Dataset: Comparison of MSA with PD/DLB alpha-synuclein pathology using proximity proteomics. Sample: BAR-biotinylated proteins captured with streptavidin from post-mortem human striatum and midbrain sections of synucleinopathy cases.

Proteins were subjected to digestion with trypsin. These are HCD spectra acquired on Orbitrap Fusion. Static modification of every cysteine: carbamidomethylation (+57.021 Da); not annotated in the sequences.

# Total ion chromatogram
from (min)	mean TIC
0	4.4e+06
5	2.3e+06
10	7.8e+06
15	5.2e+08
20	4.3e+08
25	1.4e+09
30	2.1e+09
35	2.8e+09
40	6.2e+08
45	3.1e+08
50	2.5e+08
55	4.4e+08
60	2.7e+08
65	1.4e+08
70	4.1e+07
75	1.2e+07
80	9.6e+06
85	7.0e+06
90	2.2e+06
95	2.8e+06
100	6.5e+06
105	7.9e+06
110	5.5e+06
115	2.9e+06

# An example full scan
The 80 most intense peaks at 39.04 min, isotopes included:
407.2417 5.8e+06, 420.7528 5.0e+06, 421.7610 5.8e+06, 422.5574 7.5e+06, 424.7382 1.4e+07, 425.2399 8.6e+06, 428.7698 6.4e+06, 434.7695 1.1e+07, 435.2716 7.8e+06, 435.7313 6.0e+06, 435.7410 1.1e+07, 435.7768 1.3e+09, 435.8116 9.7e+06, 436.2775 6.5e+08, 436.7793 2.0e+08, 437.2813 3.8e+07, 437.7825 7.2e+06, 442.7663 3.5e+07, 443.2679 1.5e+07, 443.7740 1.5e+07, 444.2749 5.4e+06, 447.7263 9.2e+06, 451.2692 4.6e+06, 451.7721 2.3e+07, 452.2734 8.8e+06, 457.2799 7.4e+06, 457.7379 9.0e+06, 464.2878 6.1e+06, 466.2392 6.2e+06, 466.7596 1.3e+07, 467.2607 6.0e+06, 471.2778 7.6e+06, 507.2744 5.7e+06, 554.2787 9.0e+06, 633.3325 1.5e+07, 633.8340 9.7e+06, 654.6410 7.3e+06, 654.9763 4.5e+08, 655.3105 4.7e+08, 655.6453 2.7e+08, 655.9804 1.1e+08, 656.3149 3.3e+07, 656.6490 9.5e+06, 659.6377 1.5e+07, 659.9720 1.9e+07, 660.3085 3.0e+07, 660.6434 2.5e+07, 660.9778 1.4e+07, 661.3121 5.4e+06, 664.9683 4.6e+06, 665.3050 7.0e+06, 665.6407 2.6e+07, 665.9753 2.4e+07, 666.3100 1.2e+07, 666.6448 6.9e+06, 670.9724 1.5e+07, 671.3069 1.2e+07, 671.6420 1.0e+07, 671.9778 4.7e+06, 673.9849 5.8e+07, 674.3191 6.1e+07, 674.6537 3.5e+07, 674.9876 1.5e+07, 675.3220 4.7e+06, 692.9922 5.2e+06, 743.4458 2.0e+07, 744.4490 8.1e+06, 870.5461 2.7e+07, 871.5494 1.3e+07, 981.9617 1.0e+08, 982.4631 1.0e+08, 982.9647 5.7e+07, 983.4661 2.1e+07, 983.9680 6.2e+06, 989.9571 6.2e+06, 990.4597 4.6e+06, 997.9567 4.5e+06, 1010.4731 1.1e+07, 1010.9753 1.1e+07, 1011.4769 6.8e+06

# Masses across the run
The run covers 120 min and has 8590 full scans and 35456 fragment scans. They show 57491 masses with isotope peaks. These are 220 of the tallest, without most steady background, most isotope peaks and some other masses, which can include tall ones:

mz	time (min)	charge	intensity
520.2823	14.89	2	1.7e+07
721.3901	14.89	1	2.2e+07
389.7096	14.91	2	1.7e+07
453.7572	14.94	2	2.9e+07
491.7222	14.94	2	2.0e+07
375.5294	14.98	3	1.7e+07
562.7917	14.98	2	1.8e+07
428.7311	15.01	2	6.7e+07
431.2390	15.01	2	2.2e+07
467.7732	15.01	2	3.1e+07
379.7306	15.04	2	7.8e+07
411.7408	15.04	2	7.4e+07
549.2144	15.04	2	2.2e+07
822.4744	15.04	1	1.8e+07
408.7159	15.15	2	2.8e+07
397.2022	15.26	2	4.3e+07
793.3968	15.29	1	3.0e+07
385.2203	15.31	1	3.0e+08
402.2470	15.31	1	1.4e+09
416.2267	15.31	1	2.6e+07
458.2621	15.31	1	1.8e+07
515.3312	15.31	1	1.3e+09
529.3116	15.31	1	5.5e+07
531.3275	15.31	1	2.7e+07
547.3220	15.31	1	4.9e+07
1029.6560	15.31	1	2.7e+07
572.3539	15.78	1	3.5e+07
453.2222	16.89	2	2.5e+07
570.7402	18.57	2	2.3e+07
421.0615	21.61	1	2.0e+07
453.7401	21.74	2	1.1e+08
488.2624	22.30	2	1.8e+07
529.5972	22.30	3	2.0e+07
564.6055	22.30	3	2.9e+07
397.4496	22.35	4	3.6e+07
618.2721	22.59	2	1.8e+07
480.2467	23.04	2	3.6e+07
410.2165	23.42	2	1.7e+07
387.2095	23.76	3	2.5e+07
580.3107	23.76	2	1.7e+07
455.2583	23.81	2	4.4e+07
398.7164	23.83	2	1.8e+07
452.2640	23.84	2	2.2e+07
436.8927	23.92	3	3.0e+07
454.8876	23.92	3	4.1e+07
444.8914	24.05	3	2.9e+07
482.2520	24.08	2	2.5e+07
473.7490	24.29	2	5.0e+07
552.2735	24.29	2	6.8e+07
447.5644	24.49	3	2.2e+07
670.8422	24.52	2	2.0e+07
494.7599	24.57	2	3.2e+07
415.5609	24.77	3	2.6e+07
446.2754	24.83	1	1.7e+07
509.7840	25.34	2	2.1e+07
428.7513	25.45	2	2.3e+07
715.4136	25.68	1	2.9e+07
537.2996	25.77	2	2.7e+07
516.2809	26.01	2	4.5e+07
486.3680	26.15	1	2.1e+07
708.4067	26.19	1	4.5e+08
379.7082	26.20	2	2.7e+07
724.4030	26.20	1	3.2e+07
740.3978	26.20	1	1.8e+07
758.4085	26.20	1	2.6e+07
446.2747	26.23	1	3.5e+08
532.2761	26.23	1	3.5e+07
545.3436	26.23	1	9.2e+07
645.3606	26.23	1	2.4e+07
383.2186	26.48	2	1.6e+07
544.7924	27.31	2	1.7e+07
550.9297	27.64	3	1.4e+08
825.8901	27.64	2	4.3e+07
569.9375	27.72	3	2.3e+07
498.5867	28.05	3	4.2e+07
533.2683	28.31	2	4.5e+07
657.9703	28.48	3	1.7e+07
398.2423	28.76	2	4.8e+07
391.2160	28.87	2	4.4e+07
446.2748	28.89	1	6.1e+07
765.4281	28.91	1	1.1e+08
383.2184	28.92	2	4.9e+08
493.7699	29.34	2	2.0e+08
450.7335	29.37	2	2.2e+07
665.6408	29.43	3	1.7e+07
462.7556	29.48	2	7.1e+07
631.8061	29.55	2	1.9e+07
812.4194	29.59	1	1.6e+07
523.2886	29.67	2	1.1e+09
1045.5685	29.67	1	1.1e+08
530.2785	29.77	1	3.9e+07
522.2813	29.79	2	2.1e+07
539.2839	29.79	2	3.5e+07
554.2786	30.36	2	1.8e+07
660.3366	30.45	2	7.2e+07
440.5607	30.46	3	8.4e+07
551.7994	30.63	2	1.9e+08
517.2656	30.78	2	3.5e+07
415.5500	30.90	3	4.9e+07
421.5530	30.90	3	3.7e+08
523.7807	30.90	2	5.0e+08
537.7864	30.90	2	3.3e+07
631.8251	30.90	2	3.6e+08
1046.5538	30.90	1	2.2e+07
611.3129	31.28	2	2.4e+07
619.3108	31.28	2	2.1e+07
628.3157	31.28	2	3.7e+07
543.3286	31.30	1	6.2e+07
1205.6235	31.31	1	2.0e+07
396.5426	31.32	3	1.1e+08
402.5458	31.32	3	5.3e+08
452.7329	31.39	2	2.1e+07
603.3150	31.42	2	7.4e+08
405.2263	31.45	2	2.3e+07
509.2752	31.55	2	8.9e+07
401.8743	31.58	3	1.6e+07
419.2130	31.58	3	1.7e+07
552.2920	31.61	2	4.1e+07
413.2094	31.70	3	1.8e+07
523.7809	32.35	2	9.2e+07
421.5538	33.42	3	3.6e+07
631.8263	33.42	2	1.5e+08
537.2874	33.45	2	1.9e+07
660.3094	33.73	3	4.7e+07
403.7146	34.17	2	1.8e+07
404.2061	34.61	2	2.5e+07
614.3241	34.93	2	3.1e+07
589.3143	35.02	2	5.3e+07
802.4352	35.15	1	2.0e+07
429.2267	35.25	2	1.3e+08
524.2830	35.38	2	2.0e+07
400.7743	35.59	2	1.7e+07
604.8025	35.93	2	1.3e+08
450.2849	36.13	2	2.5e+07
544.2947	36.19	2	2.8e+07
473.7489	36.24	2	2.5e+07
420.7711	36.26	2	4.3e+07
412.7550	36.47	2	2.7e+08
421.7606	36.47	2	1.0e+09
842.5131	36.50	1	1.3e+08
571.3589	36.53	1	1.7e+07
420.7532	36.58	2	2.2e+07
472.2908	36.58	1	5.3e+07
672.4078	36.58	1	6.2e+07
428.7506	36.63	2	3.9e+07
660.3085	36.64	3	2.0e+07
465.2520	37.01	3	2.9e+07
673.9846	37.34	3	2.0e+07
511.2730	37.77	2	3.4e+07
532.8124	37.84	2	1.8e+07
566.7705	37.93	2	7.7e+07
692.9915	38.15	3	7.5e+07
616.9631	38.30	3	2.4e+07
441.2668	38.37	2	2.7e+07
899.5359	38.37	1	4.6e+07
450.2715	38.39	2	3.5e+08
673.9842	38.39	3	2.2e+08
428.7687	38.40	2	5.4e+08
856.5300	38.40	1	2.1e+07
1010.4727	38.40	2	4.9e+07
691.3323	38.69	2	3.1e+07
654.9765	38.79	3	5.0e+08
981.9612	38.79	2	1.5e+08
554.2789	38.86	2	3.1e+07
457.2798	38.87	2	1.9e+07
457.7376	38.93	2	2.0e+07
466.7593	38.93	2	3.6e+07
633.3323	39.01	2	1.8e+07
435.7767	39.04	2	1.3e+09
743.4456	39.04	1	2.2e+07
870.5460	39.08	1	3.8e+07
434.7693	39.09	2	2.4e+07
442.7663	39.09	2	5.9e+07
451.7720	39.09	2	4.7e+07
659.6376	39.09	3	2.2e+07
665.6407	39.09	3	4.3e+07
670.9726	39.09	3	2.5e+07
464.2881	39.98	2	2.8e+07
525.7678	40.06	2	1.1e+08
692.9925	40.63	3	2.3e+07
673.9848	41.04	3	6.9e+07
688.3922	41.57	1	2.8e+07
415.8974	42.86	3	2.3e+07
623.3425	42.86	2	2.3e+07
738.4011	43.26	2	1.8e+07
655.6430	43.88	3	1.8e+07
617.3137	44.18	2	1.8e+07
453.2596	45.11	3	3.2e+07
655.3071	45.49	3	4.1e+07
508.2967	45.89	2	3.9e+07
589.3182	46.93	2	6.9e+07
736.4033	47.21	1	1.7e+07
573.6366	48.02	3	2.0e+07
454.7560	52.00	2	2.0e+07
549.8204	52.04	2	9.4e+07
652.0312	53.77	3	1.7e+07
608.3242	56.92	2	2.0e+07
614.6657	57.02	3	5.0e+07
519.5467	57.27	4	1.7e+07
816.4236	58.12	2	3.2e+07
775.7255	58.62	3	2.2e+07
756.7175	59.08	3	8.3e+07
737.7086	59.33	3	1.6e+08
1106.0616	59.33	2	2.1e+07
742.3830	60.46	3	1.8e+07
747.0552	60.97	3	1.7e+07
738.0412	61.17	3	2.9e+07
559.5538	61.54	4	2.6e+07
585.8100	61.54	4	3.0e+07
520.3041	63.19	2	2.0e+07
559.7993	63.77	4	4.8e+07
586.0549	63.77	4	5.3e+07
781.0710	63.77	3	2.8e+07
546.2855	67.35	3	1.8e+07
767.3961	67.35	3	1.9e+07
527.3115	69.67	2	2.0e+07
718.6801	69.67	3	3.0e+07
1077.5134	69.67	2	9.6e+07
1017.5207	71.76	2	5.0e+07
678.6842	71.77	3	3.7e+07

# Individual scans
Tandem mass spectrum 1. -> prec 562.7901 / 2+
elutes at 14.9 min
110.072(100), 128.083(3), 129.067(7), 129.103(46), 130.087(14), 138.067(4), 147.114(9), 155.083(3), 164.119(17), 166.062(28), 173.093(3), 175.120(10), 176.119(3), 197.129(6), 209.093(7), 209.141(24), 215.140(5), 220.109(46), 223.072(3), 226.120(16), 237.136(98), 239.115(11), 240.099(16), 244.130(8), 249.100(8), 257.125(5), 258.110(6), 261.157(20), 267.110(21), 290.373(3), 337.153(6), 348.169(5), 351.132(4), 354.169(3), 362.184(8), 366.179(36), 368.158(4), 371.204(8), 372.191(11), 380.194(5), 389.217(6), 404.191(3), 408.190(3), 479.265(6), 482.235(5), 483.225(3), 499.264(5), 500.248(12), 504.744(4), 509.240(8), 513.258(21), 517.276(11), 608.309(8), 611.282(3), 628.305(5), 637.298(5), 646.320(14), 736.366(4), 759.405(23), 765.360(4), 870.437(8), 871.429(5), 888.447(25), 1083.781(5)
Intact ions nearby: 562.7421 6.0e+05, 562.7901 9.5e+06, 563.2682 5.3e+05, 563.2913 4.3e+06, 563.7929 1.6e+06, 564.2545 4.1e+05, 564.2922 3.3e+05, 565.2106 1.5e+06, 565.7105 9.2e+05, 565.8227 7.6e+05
What each peak is: immonium H (110.07), y1-H2O (129.10), y1-NH3 (130.09), y1 (147.11), a2 (209.14), b2 (237.14), internal HE-CO (239.12), internal EQ-H2O (240.10), y2-NH3 (244.13), internal HE-H2O (249.10), internal QQ (257.13), internal EQ (258.11), y2 (261.16), internal HE (267.11), b3-H2O (348.17), internal HEL-H2O (362.18), b3 (366.18), y6-H2O(2+) (371.20), y3-NH3 (372.19), internal HEL (380.19), y3 (389.22), b4 (479.27), y4-H2O (499.26), y4-NH3 (500.25), y8-NH3(2+) (504.74), internal HELE (509.24), y8(2+) (513.26), y4 (517.28), b5 (608.31), y5-H2O (628.31), y5 (646.32), b6 (736.37), y6 (759.41), y7-H2O (870.44), y7-NH3 (871.43), y7 (888.45)
Top candidate: VHELEQQNK
Conf.: 0.99

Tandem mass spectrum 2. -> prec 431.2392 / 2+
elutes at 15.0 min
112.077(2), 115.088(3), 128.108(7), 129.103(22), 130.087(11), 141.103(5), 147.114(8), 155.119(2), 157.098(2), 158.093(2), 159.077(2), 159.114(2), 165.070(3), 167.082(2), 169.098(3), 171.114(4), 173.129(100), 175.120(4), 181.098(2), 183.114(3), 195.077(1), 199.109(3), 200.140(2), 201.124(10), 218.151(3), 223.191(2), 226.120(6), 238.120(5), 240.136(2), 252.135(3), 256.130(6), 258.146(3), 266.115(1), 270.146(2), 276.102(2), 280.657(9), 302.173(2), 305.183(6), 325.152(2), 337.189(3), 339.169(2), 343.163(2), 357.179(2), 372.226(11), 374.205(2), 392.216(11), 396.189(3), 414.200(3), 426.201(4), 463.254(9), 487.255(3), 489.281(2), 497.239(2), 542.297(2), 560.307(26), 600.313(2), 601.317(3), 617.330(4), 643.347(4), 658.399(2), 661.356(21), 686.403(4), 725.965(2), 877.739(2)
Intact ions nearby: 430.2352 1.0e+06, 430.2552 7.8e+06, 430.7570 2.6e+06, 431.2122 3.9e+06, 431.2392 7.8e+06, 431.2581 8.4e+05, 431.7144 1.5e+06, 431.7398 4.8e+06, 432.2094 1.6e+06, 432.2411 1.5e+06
What each peak is: y1-H2O (129.10), y1-NH3 (130.09), internal PA-CO (141.10), y1 (147.11), internal AS (159.08), internal PA (169.10), internal TP-CO (171.11), a2 (173.13), internal TP-H2O (181.10), b2-H2O (183.11), internal TP (199.11), y2-H2O (200.14), b2 (201.12), y2 (218.15), internal PAS-H2O (238.12), internal TPA-H2O (252.14), internal PAS (256.13), internal TPA (270.15), y6(2+) (280.66), b3 (302.17), y3 (305.18), internal PASS (343.16), internal TPAS (357.18), y4-H2O (374.21), y4 (392.22), internal PASSA (414.20), y5 (463.25), y6-H2O (542.30), y6 (560.31), y7-H2O (643.35), y7 (661.36)
Top candidate: TVTPASSAK
Conf.: 0.99

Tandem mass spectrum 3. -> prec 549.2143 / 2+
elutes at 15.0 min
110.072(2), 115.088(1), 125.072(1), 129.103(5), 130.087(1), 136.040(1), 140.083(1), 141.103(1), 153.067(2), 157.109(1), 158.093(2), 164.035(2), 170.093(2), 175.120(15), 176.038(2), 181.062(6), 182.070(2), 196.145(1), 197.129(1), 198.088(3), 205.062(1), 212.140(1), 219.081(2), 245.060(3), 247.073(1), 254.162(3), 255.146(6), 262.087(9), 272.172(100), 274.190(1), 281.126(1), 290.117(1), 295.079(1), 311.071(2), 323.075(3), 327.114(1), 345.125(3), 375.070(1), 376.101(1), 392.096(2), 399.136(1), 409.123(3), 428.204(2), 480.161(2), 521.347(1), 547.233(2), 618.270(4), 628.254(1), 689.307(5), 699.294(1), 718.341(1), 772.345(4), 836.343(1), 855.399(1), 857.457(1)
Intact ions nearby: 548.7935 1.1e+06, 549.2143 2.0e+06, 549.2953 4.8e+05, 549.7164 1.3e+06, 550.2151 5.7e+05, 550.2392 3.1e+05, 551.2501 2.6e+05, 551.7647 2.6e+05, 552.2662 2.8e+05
What each peak is: y1-H2O (157.11), y1-NH3 (158.09), y1 (175.12), b2-CH4SO (198.09), internal M(ox)A (219.08), b2-NH3 (245.06), y2-H2O (254.16), y2-NH3 (255.15), b2 (262.09), y2 (272.17), internal M(ox)AA (290.12), internal M(ox)M(ox) (295.08), b3-CH4SO (345.13), b3-NH3 (392.10), b3 (409.12), b4 (480.16), y4 (547.23), y5 (618.27), y6 (689.31), y7-CH4SO (772.35), y7 (836.34)
Top candidate: NM(ox)M(ox)AACDPR
Conf.: 0.99

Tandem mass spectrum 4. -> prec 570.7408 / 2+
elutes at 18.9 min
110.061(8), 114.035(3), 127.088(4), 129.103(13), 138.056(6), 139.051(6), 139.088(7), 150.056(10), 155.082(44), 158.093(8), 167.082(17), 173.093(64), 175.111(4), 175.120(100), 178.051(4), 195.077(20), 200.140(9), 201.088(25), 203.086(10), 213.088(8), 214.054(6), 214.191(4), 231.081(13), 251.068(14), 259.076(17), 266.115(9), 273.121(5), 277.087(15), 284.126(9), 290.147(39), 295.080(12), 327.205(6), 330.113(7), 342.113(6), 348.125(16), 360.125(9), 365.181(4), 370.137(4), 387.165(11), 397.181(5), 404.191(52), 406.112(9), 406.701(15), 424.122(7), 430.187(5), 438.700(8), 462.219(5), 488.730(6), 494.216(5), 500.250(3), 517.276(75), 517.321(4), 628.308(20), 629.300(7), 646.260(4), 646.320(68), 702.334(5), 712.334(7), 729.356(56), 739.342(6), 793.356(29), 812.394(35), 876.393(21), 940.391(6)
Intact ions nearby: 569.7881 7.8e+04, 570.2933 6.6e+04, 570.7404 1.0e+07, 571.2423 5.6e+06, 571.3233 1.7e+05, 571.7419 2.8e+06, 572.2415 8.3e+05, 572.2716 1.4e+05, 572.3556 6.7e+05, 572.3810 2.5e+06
What each peak is: y1-NH3 (158.09), a2 (173.09), y1 (175.12), b2 (201.09), internal EM(ox)-H2O (259.08), y2-NH3 (273.12), internal EM(ox) (277.09), b3-CH4SO (284.13), y2 (290.15), internal M(ox)M(ox) (295.08), b3-H2O (330.11), b3 (348.13), y6-CH4SO(2+) (365.18), y3-NH3 (387.17), y6(2+) (397.18), y3 (404.19), internal EM(ox)M(ox)-H2O (406.11), internal EM(ox)M(ox) (424.12), y4-NH3 (500.25), y4 (517.28), y5-H2O (628.31), y5 (646.32), y6-CH4SO (729.36), y6 (793.36), y7-CH4SO (876.39), y7 (940.39)
Top candidate: AEM(ox)M(ox)ELNDR
Conf.: 0.99

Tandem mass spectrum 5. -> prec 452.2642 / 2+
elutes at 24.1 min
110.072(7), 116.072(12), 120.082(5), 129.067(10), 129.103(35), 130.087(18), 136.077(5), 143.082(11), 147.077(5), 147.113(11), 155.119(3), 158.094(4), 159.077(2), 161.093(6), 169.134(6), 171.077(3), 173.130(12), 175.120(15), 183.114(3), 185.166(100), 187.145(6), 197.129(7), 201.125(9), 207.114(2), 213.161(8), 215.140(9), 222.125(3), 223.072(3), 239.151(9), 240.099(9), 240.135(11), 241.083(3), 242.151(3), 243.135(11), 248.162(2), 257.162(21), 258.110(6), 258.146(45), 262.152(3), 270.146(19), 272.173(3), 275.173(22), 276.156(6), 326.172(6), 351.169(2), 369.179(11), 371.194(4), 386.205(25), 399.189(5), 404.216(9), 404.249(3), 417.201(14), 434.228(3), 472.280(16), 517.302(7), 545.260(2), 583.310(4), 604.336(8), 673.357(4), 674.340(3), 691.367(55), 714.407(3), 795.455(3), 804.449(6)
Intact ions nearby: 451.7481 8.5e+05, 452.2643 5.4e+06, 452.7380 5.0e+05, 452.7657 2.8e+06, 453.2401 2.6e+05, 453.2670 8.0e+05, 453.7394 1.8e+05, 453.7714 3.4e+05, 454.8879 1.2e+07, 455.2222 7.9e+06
What each peak is: y1-H2O (129.10), y1-NH3 (130.09), y1 (147.11), internal IS-CO (173.13), internal IS-H2O (183.11), a2 (185.17), internal IS (201.13), b2 (213.16), internal IE-CO (215.14), internal EQ-H2O (240.10), internal IE (243.14), y2-H2O (257.16), internal EQ (258.11), y2-NH3 (258.15), y2 (275.17), internal IEQ (371.19), y3-H2O (386.21), y3 (404.22), internal SSIE (417.20), y4 (517.30), y5 (604.34), y6-H2O (673.36), y6-NH3 (674.34), y6 (691.37), y7 (804.45)
Top candidate: VISSIEQK
Conf.: 0.85
Alternatives: VLSSIEQK - 0.15
Leucine and isoleucine cannot be told apart here.

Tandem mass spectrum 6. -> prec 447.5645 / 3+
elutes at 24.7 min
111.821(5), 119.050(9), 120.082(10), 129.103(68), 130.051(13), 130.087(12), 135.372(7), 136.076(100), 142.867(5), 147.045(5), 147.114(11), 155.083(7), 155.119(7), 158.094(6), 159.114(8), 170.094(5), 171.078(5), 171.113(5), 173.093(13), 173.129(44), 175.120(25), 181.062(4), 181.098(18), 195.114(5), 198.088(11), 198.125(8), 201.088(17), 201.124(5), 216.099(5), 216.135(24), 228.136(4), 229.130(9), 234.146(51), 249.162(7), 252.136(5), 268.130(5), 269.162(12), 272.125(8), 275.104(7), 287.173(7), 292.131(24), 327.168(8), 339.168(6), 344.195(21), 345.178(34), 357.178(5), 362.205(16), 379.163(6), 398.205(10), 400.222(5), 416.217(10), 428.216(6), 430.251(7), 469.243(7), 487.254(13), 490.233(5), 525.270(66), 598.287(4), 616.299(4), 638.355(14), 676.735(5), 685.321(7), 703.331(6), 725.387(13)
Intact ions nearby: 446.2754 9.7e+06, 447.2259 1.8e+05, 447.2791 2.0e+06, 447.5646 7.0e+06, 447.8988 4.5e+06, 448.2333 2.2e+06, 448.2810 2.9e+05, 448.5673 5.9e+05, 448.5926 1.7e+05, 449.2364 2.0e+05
What each peak is: y1-H2O (129.10), y1-NH3 (130.09), immonium Y (136.08), y1 (147.11), y3-NH3(2+) (173.09), internal SL-CO (173.13), internal QS-H2O (198.09), b2-H2O (198.13), internal AE (201.09), internal SL (201.12), internal QS (216.10), b2 (216.14), y2 (234.15), b3-H2O (269.16), internal AEA (272.13), b3 (287.17), internal YQ (292.13), y3-H2O (344.20), y3-NH3 (345.18), y3 (362.21), internal YQS (379.16), b4-H2O (398.21), internal KAEA (400.22), b4 (416.22), b5-H2O (469.24), b5 (487.25), y4 (525.27), b6-H2O (598.29), b6 (616.30), y5 (638.36), b7-H2O (685.32), b7 (703.33), y6 (725.39)
Top candidate: SKAEAESLYQSK
Conf.: 0.99

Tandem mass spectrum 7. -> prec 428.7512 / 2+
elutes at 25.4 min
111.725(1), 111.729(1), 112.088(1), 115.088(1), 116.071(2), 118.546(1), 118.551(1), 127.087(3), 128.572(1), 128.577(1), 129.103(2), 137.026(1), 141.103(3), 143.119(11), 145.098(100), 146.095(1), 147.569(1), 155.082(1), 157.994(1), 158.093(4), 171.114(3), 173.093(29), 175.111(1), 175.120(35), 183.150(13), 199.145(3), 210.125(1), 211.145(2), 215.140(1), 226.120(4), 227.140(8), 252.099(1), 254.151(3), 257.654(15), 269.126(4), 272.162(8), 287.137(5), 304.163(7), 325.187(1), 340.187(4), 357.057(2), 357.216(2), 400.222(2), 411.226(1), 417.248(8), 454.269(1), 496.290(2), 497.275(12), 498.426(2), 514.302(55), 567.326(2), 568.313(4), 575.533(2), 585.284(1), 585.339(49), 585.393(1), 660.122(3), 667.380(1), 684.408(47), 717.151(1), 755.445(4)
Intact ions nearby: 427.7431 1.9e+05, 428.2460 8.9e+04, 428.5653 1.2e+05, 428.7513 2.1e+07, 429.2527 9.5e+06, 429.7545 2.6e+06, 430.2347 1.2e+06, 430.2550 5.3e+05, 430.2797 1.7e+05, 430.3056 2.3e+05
What each peak is: immonium R-NH3 (112.09), internal AV-CO (143.12), a2 (145.10), b2-H2O (155.08), y1-NH3 (158.09), internal AV (171.11), b2 (173.09), y1 (175.12), internal PI-CO (183.15), internal PI (211.15), b3-H2O (254.15), y4(2+) (257.65), b3 (272.16), y2-NH3 (287.14), y2 (304.16), b4-H2O (325.19), internal PIE (340.19), y3-NH3 (400.22), internal APIE (411.23), y3 (417.25), y4-H2O (496.29), y4-NH3 (497.28), y4 (514.30), y5-H2O (567.33), y5-NH3 (568.31), y5 (585.34), y6-NH3 (667.38), y6 (684.41), y7 (755.45)
Top candidate: TAVAPIER
Conf.: 0.99

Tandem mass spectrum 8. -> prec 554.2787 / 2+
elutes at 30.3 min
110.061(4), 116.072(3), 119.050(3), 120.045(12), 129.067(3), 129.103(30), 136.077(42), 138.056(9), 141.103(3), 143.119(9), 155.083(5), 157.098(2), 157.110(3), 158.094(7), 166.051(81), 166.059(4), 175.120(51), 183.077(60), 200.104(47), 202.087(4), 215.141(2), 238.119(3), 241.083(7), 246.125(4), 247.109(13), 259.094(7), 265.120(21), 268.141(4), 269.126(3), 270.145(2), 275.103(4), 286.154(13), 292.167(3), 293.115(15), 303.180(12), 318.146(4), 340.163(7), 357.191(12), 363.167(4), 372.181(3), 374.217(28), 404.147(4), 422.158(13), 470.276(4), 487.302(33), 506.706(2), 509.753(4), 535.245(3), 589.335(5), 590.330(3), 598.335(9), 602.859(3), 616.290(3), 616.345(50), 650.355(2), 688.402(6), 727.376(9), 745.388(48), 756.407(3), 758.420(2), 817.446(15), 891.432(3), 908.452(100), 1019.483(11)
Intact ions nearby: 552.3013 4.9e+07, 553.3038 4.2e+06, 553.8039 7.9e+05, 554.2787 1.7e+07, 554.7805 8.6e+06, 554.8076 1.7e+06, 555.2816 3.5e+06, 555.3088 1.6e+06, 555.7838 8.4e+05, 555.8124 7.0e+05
What each peak is: immonium Y (136.08), y1-H2O (157.11), y1-NH3 (158.09), y1 (175.12), b2-NH3 (183.08), b2 (200.10), internal EE-H2O (241.08), internal EE (259.09), internal YE-CO (265.12), internal YE-H2O (275.10), y2-NH3 (286.15), internal YE (293.12), y2 (303.18), y3-NH3 (357.19), b3 (363.17), internal EEI (372.18), y3 (374.22), internal YEE-H2O (404.15), internal YEE (422.16), y4-NH3 (470.28), y4 (487.30), y8-H2O(2+) (509.75), internal YEEI (535.25), y5-H2O (598.34), y5 (616.35), y6-H2O (727.38), y6 (745.39), y7-NH3 (891.43), y7 (908.45), y8-NH3 (1019.48)
Top candidate: AQYEEIAQR
Conf.: 0.99

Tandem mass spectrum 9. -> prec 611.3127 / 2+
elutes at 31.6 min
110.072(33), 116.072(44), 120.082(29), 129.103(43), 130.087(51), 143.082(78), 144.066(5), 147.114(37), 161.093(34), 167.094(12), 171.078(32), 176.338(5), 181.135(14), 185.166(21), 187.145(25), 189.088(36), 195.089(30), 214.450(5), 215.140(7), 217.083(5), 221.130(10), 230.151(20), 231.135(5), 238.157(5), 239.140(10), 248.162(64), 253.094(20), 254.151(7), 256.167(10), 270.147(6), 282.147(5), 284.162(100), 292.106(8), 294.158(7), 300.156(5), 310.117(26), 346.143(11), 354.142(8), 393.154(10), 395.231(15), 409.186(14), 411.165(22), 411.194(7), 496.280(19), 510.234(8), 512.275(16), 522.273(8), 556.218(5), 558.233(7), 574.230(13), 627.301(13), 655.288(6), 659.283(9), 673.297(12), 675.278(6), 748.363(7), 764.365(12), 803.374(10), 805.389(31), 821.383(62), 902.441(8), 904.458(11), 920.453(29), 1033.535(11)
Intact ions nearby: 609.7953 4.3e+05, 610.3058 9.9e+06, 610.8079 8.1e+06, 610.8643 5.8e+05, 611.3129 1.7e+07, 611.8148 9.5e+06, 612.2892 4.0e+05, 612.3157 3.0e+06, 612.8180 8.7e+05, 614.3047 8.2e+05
What each peak is: immonium H (110.07), immonium F (120.08), y1-H2O (129.10), y1-NH3 (130.09), y1 (147.11), a2 (161.09), b2-H2O (171.08), internal TL-CO (187.15), b2 (189.09), internal TL (215.14), internal DT (217.08), y2-H2O (230.15), y2-NH3 (231.14), y2 (248.16), b3-H2O (284.16), y3 (395.23), y7(2+) (411.19), y4 (496.28), y6 (764.37), y7-H2O (803.37), y7 (821.38), y8-H2O (902.44), y8 (920.45), y9 (1033.54)
Top candidate: STLVGH(ox)DTFTK
Conf.: 0.35

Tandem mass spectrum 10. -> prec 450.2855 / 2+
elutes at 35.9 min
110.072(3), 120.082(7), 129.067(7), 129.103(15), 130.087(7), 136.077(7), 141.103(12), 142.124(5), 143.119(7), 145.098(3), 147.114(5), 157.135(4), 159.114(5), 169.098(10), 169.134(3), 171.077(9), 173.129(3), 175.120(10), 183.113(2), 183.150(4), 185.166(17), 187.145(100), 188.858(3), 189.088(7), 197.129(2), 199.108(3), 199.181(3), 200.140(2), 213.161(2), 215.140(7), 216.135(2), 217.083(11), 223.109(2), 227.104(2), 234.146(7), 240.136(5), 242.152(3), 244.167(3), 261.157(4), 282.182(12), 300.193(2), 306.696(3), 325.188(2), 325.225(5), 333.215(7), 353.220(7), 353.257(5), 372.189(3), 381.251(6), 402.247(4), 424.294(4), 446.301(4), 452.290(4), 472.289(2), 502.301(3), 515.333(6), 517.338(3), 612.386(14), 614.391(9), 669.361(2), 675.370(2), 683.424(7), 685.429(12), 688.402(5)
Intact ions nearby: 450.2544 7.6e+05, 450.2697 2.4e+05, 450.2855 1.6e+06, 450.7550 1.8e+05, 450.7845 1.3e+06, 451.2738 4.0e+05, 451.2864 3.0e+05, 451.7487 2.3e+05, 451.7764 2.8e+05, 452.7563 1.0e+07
What each peak is: y1-H2O (129.10), y1-NH3 (130.09), y1 (147.11), a2 (187.15), b2-H2O (197.13), b2 (215.14), y2-H2O (216.14), y2 (234.15), internal APA (240.14), internal IAP (282.18), internal LVS (300.19), y3 (333.22), internal IAPA (353.22), internal PALV (381.25), y4 (446.30), y5 (517.34), y6 (614.39), y7 (685.43)
Top candidate: TIAPALVSK
Conf.: 0.99

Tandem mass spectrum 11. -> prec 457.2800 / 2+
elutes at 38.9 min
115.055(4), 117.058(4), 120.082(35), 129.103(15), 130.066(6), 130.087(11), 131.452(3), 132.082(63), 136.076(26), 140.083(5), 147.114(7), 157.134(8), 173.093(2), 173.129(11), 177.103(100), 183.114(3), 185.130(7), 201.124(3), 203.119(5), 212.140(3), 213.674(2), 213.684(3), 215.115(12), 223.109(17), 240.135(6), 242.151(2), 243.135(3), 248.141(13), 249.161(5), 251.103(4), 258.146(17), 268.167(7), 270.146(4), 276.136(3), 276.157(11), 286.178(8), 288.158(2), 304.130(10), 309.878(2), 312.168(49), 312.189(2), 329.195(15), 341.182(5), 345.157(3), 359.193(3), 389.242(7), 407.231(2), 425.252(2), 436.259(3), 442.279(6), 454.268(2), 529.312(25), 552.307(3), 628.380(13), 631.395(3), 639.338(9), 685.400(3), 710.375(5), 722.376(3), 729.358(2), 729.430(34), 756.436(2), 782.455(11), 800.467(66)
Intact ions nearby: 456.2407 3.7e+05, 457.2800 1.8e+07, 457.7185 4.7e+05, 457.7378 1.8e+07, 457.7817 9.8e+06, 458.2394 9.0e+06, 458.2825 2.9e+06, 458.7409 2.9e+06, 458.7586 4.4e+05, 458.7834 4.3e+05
What each peak is: y1-H2O (129.10), y1-NH3 (130.09), y1 (147.11), a2 (157.13), b2 (185.13), y2-H2O (258.15), y2 (276.16), y4 (529.31), y6 (729.43), y7-H2O (782.46), y7 (800.47)
Top candidate: LASLRPEK
Conf.: 0.95

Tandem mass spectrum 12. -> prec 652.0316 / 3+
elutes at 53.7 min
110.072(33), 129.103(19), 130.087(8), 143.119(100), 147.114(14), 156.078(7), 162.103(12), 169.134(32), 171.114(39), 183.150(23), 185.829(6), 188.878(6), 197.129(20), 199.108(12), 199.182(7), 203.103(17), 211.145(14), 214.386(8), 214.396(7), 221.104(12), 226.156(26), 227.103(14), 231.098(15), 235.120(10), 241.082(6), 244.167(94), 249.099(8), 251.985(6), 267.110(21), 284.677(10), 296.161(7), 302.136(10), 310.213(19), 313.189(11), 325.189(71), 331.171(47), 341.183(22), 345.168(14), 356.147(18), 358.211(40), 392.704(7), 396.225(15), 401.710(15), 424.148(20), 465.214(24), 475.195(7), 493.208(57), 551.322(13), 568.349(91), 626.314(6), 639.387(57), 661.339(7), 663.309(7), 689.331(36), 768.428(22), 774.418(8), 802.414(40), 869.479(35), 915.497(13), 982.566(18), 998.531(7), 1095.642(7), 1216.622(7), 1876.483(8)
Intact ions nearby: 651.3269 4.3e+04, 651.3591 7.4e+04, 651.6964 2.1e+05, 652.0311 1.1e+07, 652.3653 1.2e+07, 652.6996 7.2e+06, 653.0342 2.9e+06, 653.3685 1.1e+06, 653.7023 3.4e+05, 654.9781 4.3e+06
What each peak is: immonium H (110.07), y1-H2O (129.10), y1-NH3 (130.09), a2 (143.12), y1 (147.11), internal PV-CO (169.13), b2 (171.11), internal PL-CO (183.15), internal PV (197.13), internal PE-CO (199.11), internal TE-CO (203.10), internal PL (211.15), y2-H2O (226.16), internal PE (227.10), internal TE (231.10), internal HP (235.12), y2 (244.17), internal EH-H2O (249.10), internal EH (267.11), y5(2+) (284.68), internal TEA (302.14), internal PVL (310.21), internal PLN (325.19), y3-NH3 (341.18), internal PEE (356.15), y3 (358.21), internal APLN (396.23), internal PEEH (493.21), y5-NH3 (551.32), y5 (568.35), y6 (639.39), b6 (663.31), internal PEEHPV (689.33), y7 (768.43), y8 (869.48), y9 (982.57), y10 (1095.64)
Top candidate: VAPEEHPVLLTEAPLNPK
Conf.: 0.95

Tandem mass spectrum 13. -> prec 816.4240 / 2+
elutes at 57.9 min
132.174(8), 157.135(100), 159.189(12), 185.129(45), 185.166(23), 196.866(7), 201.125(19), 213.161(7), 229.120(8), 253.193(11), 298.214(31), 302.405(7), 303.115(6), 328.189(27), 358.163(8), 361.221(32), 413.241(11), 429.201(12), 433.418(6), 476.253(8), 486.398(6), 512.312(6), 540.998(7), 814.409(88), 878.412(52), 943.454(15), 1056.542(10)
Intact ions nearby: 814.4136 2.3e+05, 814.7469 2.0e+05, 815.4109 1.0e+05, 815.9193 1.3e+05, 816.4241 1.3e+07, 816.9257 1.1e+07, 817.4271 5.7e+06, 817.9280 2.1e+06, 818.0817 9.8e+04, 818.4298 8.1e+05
What each peak is: a2 (157.14), b2 (185.13), internal LV-CO (185.17), internal DL-CO (201.13), internal LV (213.16), internal DL (229.12), b3 (298.21), internal LVD (328.19), internal DLE (358.16), y3 (361.22), y4 (476.25), b5 (512.31), y8-CH4SO (814.41), y8 (878.41), y9-CH4SO (943.45), y10-CH4SO (1056.54)
Top candidate: AILVDLEPGTM(ox)DSVR
Conf.: 0.90

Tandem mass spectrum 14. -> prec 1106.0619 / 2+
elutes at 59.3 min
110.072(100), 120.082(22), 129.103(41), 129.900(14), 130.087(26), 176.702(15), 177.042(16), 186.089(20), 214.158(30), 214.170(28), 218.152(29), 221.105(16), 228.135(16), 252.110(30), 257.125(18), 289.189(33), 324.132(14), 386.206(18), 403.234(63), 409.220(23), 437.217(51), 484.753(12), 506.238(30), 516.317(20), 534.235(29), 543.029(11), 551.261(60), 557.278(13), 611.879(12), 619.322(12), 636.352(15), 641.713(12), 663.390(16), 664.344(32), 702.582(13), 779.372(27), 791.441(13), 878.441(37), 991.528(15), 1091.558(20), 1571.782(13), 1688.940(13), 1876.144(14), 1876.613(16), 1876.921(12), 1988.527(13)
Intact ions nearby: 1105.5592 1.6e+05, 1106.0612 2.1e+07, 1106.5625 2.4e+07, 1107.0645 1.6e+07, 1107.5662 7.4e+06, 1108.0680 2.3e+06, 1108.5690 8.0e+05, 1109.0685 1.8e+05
What each peak is: immonium H (110.07), immonium F (120.08), y1-H2O (129.10), y1-NH3 (130.09), internal NA (186.09), y2 (218.15), internal NI (228.14), internal HN (252.11), internal NAA (257.13), y3 (289.19), internal GEH (324.13), y4-NH3 (386.21), y4 (403.23), a4 (409.22), b4 (437.22), y5 (516.32), b5-NH3 (534.24), b5 (551.26), a6 (636.35), y6 (663.39), b6 (664.34), b7 (779.37), y7 (791.44), b8 (878.44), b9 (991.53), y10 (1091.56)
Top candidate: LGEHNIDVLEGNEQFINAAK
Conf.: 0.99

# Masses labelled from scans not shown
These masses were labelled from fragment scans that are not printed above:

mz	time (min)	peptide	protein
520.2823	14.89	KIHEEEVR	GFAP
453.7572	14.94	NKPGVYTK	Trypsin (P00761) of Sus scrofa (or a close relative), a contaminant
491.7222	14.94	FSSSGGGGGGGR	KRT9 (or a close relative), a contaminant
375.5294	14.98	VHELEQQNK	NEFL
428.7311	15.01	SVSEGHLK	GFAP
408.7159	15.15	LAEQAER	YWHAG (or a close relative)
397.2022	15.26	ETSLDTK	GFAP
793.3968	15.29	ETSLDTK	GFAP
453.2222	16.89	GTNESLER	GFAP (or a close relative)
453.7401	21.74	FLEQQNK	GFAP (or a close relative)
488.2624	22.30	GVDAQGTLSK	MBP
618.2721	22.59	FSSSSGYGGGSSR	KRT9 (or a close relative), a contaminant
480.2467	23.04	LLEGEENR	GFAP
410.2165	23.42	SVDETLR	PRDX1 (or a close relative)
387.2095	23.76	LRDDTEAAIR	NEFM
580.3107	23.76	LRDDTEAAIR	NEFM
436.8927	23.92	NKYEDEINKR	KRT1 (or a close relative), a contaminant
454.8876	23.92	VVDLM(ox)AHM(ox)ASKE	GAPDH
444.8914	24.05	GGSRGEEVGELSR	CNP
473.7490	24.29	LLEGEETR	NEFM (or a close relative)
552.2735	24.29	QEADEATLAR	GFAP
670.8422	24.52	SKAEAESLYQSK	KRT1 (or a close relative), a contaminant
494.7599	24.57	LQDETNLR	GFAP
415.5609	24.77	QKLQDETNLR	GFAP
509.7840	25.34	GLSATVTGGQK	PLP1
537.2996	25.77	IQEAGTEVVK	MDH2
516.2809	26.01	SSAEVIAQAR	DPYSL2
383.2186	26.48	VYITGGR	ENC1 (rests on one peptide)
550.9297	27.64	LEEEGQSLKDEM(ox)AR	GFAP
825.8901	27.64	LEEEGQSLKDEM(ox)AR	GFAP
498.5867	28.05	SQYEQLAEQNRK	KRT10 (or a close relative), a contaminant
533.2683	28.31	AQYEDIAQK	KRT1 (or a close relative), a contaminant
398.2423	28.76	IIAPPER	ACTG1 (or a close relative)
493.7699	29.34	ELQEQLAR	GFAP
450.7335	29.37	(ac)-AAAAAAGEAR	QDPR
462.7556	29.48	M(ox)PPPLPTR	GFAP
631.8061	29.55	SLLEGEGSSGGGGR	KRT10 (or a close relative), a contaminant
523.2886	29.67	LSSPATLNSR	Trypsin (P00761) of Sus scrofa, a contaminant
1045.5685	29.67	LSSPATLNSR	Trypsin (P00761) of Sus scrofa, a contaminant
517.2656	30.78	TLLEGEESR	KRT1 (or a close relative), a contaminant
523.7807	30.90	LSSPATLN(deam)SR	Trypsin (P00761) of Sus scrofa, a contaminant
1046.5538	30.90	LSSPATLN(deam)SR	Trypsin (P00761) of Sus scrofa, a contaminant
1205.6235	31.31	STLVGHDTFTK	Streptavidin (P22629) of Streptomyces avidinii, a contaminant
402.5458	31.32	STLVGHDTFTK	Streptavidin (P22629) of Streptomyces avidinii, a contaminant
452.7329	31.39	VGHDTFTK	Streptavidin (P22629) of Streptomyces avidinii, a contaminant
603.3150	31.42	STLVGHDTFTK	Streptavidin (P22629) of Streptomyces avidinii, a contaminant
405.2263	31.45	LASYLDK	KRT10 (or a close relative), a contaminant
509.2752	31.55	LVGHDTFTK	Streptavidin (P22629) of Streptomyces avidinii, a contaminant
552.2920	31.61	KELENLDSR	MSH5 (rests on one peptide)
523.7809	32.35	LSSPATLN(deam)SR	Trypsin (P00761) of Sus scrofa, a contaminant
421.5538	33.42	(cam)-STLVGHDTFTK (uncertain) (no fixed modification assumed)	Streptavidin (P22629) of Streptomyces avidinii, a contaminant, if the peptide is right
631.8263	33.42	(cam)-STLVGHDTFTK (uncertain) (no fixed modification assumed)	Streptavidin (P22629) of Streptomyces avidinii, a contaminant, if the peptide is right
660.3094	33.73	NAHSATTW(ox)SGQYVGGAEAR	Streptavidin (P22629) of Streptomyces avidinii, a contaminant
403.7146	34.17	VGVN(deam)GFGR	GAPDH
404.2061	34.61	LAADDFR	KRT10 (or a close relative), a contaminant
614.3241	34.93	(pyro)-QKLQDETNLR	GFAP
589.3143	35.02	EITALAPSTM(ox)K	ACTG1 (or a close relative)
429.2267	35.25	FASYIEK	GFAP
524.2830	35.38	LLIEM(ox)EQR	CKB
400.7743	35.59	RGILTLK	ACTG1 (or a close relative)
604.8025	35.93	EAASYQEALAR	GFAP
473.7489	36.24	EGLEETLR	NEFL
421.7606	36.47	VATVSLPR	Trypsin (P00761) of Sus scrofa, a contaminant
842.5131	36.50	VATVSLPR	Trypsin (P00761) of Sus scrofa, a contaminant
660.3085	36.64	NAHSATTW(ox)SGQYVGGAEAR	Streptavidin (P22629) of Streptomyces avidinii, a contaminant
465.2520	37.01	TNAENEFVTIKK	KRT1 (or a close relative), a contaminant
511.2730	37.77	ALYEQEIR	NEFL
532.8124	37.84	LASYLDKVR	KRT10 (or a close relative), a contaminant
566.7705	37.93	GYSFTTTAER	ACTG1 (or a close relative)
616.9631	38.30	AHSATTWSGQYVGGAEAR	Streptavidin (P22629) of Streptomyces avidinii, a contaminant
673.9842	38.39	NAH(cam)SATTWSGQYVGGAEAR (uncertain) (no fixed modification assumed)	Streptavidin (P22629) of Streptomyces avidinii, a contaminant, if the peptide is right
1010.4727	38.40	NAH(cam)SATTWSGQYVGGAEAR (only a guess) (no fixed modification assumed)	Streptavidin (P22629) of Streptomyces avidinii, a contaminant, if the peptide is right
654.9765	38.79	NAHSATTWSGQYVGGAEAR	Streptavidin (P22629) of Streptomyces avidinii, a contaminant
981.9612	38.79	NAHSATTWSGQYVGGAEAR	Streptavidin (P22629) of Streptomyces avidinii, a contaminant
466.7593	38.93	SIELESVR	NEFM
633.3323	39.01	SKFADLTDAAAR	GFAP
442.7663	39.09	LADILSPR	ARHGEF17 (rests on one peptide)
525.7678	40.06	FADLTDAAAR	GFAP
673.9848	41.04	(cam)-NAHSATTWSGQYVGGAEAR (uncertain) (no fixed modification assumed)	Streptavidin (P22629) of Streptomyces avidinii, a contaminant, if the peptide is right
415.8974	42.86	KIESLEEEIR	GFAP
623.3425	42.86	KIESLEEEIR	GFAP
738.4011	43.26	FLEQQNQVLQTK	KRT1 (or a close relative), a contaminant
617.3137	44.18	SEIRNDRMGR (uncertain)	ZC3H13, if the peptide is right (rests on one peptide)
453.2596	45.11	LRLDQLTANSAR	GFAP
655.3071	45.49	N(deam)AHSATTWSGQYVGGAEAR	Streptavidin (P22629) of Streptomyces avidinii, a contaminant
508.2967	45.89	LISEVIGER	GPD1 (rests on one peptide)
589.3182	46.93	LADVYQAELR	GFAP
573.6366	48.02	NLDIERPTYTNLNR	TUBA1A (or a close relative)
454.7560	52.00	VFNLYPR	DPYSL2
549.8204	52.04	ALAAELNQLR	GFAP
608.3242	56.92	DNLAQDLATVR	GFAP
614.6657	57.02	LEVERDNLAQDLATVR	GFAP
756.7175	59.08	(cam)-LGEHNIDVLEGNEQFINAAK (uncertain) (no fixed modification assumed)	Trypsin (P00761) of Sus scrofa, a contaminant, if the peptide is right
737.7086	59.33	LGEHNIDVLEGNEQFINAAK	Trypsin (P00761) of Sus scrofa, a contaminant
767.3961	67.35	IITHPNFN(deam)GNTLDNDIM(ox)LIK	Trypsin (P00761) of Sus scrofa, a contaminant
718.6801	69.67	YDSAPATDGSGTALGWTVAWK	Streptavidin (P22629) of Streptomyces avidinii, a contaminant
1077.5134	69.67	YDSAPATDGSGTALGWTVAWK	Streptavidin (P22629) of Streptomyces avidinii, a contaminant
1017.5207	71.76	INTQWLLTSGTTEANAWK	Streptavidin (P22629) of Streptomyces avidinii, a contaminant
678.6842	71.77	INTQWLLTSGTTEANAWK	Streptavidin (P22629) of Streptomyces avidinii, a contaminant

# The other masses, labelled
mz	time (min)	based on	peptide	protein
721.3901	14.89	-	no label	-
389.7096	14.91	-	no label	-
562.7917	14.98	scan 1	VHELEQQNK	NEFL
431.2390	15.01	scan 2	TVTPASSAK	DPYSL2
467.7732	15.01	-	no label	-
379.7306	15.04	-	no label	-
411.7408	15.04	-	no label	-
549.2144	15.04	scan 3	NM(ox)M(ox)AACDPR	TUBB4A (or a close relative)
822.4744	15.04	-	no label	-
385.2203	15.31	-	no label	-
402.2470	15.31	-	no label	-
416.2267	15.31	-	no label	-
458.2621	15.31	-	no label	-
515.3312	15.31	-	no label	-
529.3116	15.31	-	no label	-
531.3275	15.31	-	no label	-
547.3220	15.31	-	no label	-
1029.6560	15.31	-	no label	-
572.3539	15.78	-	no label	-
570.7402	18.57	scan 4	AEM(ox)M(ox)ELNDR	GFAP
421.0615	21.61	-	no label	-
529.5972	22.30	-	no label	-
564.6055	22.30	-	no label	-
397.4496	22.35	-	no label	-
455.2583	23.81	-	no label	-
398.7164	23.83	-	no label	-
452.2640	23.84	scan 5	VISSIEQK	YWHAG (or a close relative)
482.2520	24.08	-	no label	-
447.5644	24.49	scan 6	SKAEAESLYQSK	KRT1 (or a close relative), a contaminant
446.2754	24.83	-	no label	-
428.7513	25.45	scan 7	TAVAPIER	SLC25A5 (or a close relative)
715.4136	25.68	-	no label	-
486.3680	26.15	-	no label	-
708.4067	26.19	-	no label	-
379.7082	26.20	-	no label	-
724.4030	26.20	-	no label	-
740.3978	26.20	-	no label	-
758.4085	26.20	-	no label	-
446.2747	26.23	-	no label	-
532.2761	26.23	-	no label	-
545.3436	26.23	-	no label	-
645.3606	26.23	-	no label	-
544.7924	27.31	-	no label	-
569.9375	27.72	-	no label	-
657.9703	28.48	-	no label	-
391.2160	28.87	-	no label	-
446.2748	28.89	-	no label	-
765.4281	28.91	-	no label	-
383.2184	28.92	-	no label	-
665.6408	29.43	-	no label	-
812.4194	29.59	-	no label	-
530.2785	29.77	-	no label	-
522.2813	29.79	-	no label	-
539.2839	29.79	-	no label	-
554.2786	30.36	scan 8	AQYEEIAQR	KRT2 (or a close relative), a contaminant
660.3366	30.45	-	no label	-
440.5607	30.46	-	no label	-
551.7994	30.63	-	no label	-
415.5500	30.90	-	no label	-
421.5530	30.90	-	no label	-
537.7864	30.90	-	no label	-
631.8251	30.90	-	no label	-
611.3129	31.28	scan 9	STLVGH(ox)DTFTK (only a guess)	Streptavidin (P22629) of Streptomyces avidinii, a contaminant, if the peptide is right
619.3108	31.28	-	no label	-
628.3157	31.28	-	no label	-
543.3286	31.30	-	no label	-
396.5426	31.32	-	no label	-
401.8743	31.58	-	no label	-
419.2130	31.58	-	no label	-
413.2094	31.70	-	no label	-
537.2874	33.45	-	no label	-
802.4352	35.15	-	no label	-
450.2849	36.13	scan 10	TIAPALVSK	ENO1
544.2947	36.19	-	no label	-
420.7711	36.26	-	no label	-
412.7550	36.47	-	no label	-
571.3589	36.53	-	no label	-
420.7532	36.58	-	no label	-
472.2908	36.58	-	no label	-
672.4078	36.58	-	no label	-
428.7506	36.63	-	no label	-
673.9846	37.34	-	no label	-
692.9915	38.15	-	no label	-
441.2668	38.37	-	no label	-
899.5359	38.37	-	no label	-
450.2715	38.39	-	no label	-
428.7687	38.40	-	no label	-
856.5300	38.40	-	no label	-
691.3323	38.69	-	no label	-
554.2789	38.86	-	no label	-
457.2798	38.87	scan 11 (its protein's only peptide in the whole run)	LASLRPEK	MUC16 (rests on one peptide)
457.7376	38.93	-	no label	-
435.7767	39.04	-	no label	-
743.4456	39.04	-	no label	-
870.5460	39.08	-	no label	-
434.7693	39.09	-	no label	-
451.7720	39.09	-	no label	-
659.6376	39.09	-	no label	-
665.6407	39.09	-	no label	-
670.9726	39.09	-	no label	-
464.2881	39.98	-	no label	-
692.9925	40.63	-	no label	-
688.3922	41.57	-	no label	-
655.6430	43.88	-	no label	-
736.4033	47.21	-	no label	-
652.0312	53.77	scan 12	VAPEEHPVLLTEAPLNPK	ACTG1 (or a close relative)
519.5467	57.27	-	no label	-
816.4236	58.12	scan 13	AILVDLEPGTM(ox)DSVR	TUBB3 (or a close relative)
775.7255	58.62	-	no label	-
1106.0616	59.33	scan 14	LGEHNIDVLEGNEQFINAAK	Trypsin (P00761) of Sus scrofa, a contaminant
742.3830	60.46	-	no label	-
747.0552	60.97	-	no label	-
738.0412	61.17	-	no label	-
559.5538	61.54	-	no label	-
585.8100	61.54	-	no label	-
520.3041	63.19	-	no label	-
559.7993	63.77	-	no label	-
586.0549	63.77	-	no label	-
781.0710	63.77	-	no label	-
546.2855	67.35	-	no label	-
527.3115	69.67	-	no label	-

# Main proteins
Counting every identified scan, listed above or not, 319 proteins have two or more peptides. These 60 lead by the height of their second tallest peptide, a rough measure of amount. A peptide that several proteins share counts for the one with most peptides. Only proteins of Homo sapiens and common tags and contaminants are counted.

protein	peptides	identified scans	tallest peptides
Trypsin (P00761, Sus scrofa), a common contaminant	9	67	1.1e+09 1.0e+09 1.6e+08
Streptavidin (P22629, Streptomyces avidinii), a common contaminant	17	341	7.4e+08 5.0e+08 9.6e+07
Glial fibrillary acidic protein (GFAP, P14136)	56	318	2.0e+08 1.4e+08 1.3e+08
Actin, cytoplasmic 2 (ACTG1, P63261) (or a close relative)	23	86	7.7e+07 5.3e+07 4.8e+07
Keratin, type II cytoskeletal 1 (KRT1, P04264), a common contaminant	37	105	6.2e+07 4.7e+07 4.5e+07
Glyceraldehyde-3-phosphate dehydrogenase (GAPDH, P04406)	11	33	7.4e+07 4.1e+07 1.8e+07
Neurofilament medium polypeptide (NEFM, P07197)	32	101	5.0e+07 3.6e+07 2.5e+07
Tubulin alpha-1A chain (TUBA1A, Q71U36) (or a close relative)	17	68	3.9e+07 2.8e+07 2.0e+07
Neurofilament light polypeptide (NEFL, P07196)	29	79	3.4e+07 2.5e+07 1.8e+07
Keratin, type I cytoskeletal 10 (KRT10, P13645), a common contaminant	23	52	4.2e+07 2.5e+07 2.3e+07
Tubulin beta-4A chain (TUBB4A, P04350)	19	99	3.3e+07 2.2e+07 2.2e+07
Dihydropyrimidinase-related protein 2 (DPYSL2, Q16555)	19	46	4.5e+07 2.2e+07 2.0e+07
14-3-3 protein gamma (YWHAG, P61981)	10	19	2.8e+07 2.2e+07 7.7e+06
Keratin, type I cytoskeletal 9 (KRT9, P35527), a common contaminant	17	52	3.7e+07 2.0e+07 1.8e+07
Alpha-enolase (ENO1, P06733)	14	22	2.5e+07 1.9e+07 1.5e+07
Alpha-internexin (INA, Q16352)	18	54	2.0e+07 1.5e+07 8.3e+06
Fructose-bisphosphate aldolase A (ALDOA, P04075)	19	41	1.5e+07 1.4e+07 1.0e+07
Dihydropteridine reductase (QDPR, P09417)	8	20	2.2e+07 1.4e+07 9.1e+06
Keratin, type II cytoskeletal 2 epidermal (KRT2, P35908), a common contaminant	20	46	1.8e+07 1.3e+07 9.8e+06
Glutamate dehydrogenase 1, mitochondrial (GLUD1, P00367)	17	27	1.4e+07 1.3e+07 1.2e+07
Aspartate aminotransferase, mitochondrial (GOT2, P00505)	14	25	1.5e+07 1.3e+07 5.9e+06
Albumin (ALB, P02769, Bos taurus), a common contaminant	22	47	1.6e+07 1.1e+07 1.0e+07
60 kDa heat shock protein, mitochondrial (HSPD1, P10809)	15	22	2.2e+07 1.1e+07 3.7e+06
Sodium/potassium-transporting ATPase subunit alpha-3 (ATP1A3, P13637)	21	41	1.1e+07 1.0e+07 8.7e+06
Neurofilament heavy polypeptide (NEFH, P12036)	15	40	1.1e+07 1.0e+07 8.9e+06
Creatine kinase B-type (CKB, P12277)	10	34	2.0e+07 1.0e+07 8.1e+06
Hemoglobin subunit beta (HBB, P68871)	7	20	1.3e+07 1.0e+07 9.0e+06
Peroxiredoxin-1 (PRDX1, Q06830)	9	18	1.7e+07 1.0e+07 5.0e+06
Malate dehydrogenase, mitochondrial (MDH2, P40926)	11	30	2.7e+07 9.9e+06 8.6e+06
L-lactate dehydrogenase B chain (LDHB, P07195)	7	20	1.5e+07 9.6e+06 9.0e+06
Propionyl-CoA carboxylase alpha chain, mitochondrial (PCCA, P05165)	21	36	1.3e+07 9.2e+06 5.2e+06
Ferritin heavy chain (FTH1, P02794)	10	33	1.5e+07 9.2e+06 6.5e+06
ADP/ATP translocase 2 (SLC25A5, P05141)	9	18	2.3e+07 8.6e+06 4.6e+06
Hemoglobin subunit alpha (HBA1, P69905)	5	18	1.6e+07 8.0e+06 5.6e+06
Tubulin beta-3 chain (TUBB3, Q13509)	7	14	3.2e+07 7.6e+06 3.7e+06
Triosephosphate isomerase (TPI1, P60174)	5	12	1.2e+07 7.4e+06 9.9e+05
2',3'-cyclic-nucleotide 3'-phosphodiesterase (CNP, P09543)	24	59	2.9e+07 7.3e+06 6.7e+06
Ubiquitin carboxyl-terminal hydrolase isozyme L1 (UCHL1, P09936)	8	20	1.1e+07 6.8e+06 6.4e+06
14-3-3 protein zeta/delta (YWHAZ, P63104)	8	22	1.3e+07 6.5e+06 6.1e+06
Alpha-crystallin B chain (CRYAB, P02511)	13	50	6.5e+06 6.4e+06 6.1e+06
Pyruvate kinase PKM (PKM, P14618)	13	32	8.3e+06 6.2e+06 5.0e+06
Tubulin beta-4B chain (TUBB4B, P68371) (or a close relative)	4	13	7.1e+06 6.2e+06 1.2e+06
Aconitate hydratase, mitochondrial (ACO2, Q99798)	13	32	7.0e+06 6.1e+06 2.8e+06
Guanine nucleotide-binding protein G(o) subunit alpha (GNAO1, P09471)	9	19	6.8e+06 6.1e+06 3.9e+06
Alpha-synuclein (SNCA, P37840)	10	21	1.1e+07 6.0e+06 2.8e+06
Cytochrome b-c1 complex subunit 1, mitochondrial (UQCRC1, P31930)	8	12	5.4e+06 5.0e+06 4.9e+06
Heat shock cognate 71 kDa protein (HSPA8, P11142)	16	39	5.3e+06 4.9e+06 4.4e+06
Spectrin beta chain, non-erythrocytic 1 (SPTBN1, Q01082)	34	52	5.7e+06 4.8e+06 4.3e+06
Gamma-enolase (ENO2, P09104)	9	14	7.2e+06 4.8e+06 2.4e+06
Aldehyde dehydrogenase, mitochondrial (ALDH2, P05091)	11	17	7.3e+06 4.6e+06 3.6e+06
Phosphatidylethanolamine-binding protein 1 (PEBP1, P30086)	3	9	8.1e+06 4.5e+06 4.4e+05
Peroxiredoxin-2 (PRDX2, P32119)	5	9	1.1e+07 4.4e+06 4.2e+06
Elongation factor 1-alpha 1 (EEF1A1, P68104) (or a close relative)	7	11	5.2e+06 4.3e+06 4.2e+06
Tubulin alpha-4A chain (TUBA4A, P68366)	3	6	7.7e+06 4.3e+06 3.9e+05
ATP synthase F(1) complex subunit alpha, mitochondrial (ATP5F1A, P25705)	21	37	5.5e+06 4.2e+06 3.9e+06
Guanine nucleotide-binding protein G(I)/G(S)/G(T) subunit beta-1 (GNB1, P62873)	6	15	1.0e+07 4.2e+06 2.7e+06
Ubiquitin-ribosomal protein eL40 fusion protein (UBA52, P62987) (or a close relative)	5	22	6.8e+06 4.1e+06 2.2e+06
Plectin (PLEC, Q15149)	57	62	8.8e+06 4.0e+06 3.2e+06
Hexokinase-1 (HK1, P19367)	20	32	5.0e+06 4.0e+06 3.8e+06
Myelin basic protein (MBP, P02686)	8	27	1.8e+07 4.0e+06 3.3e+06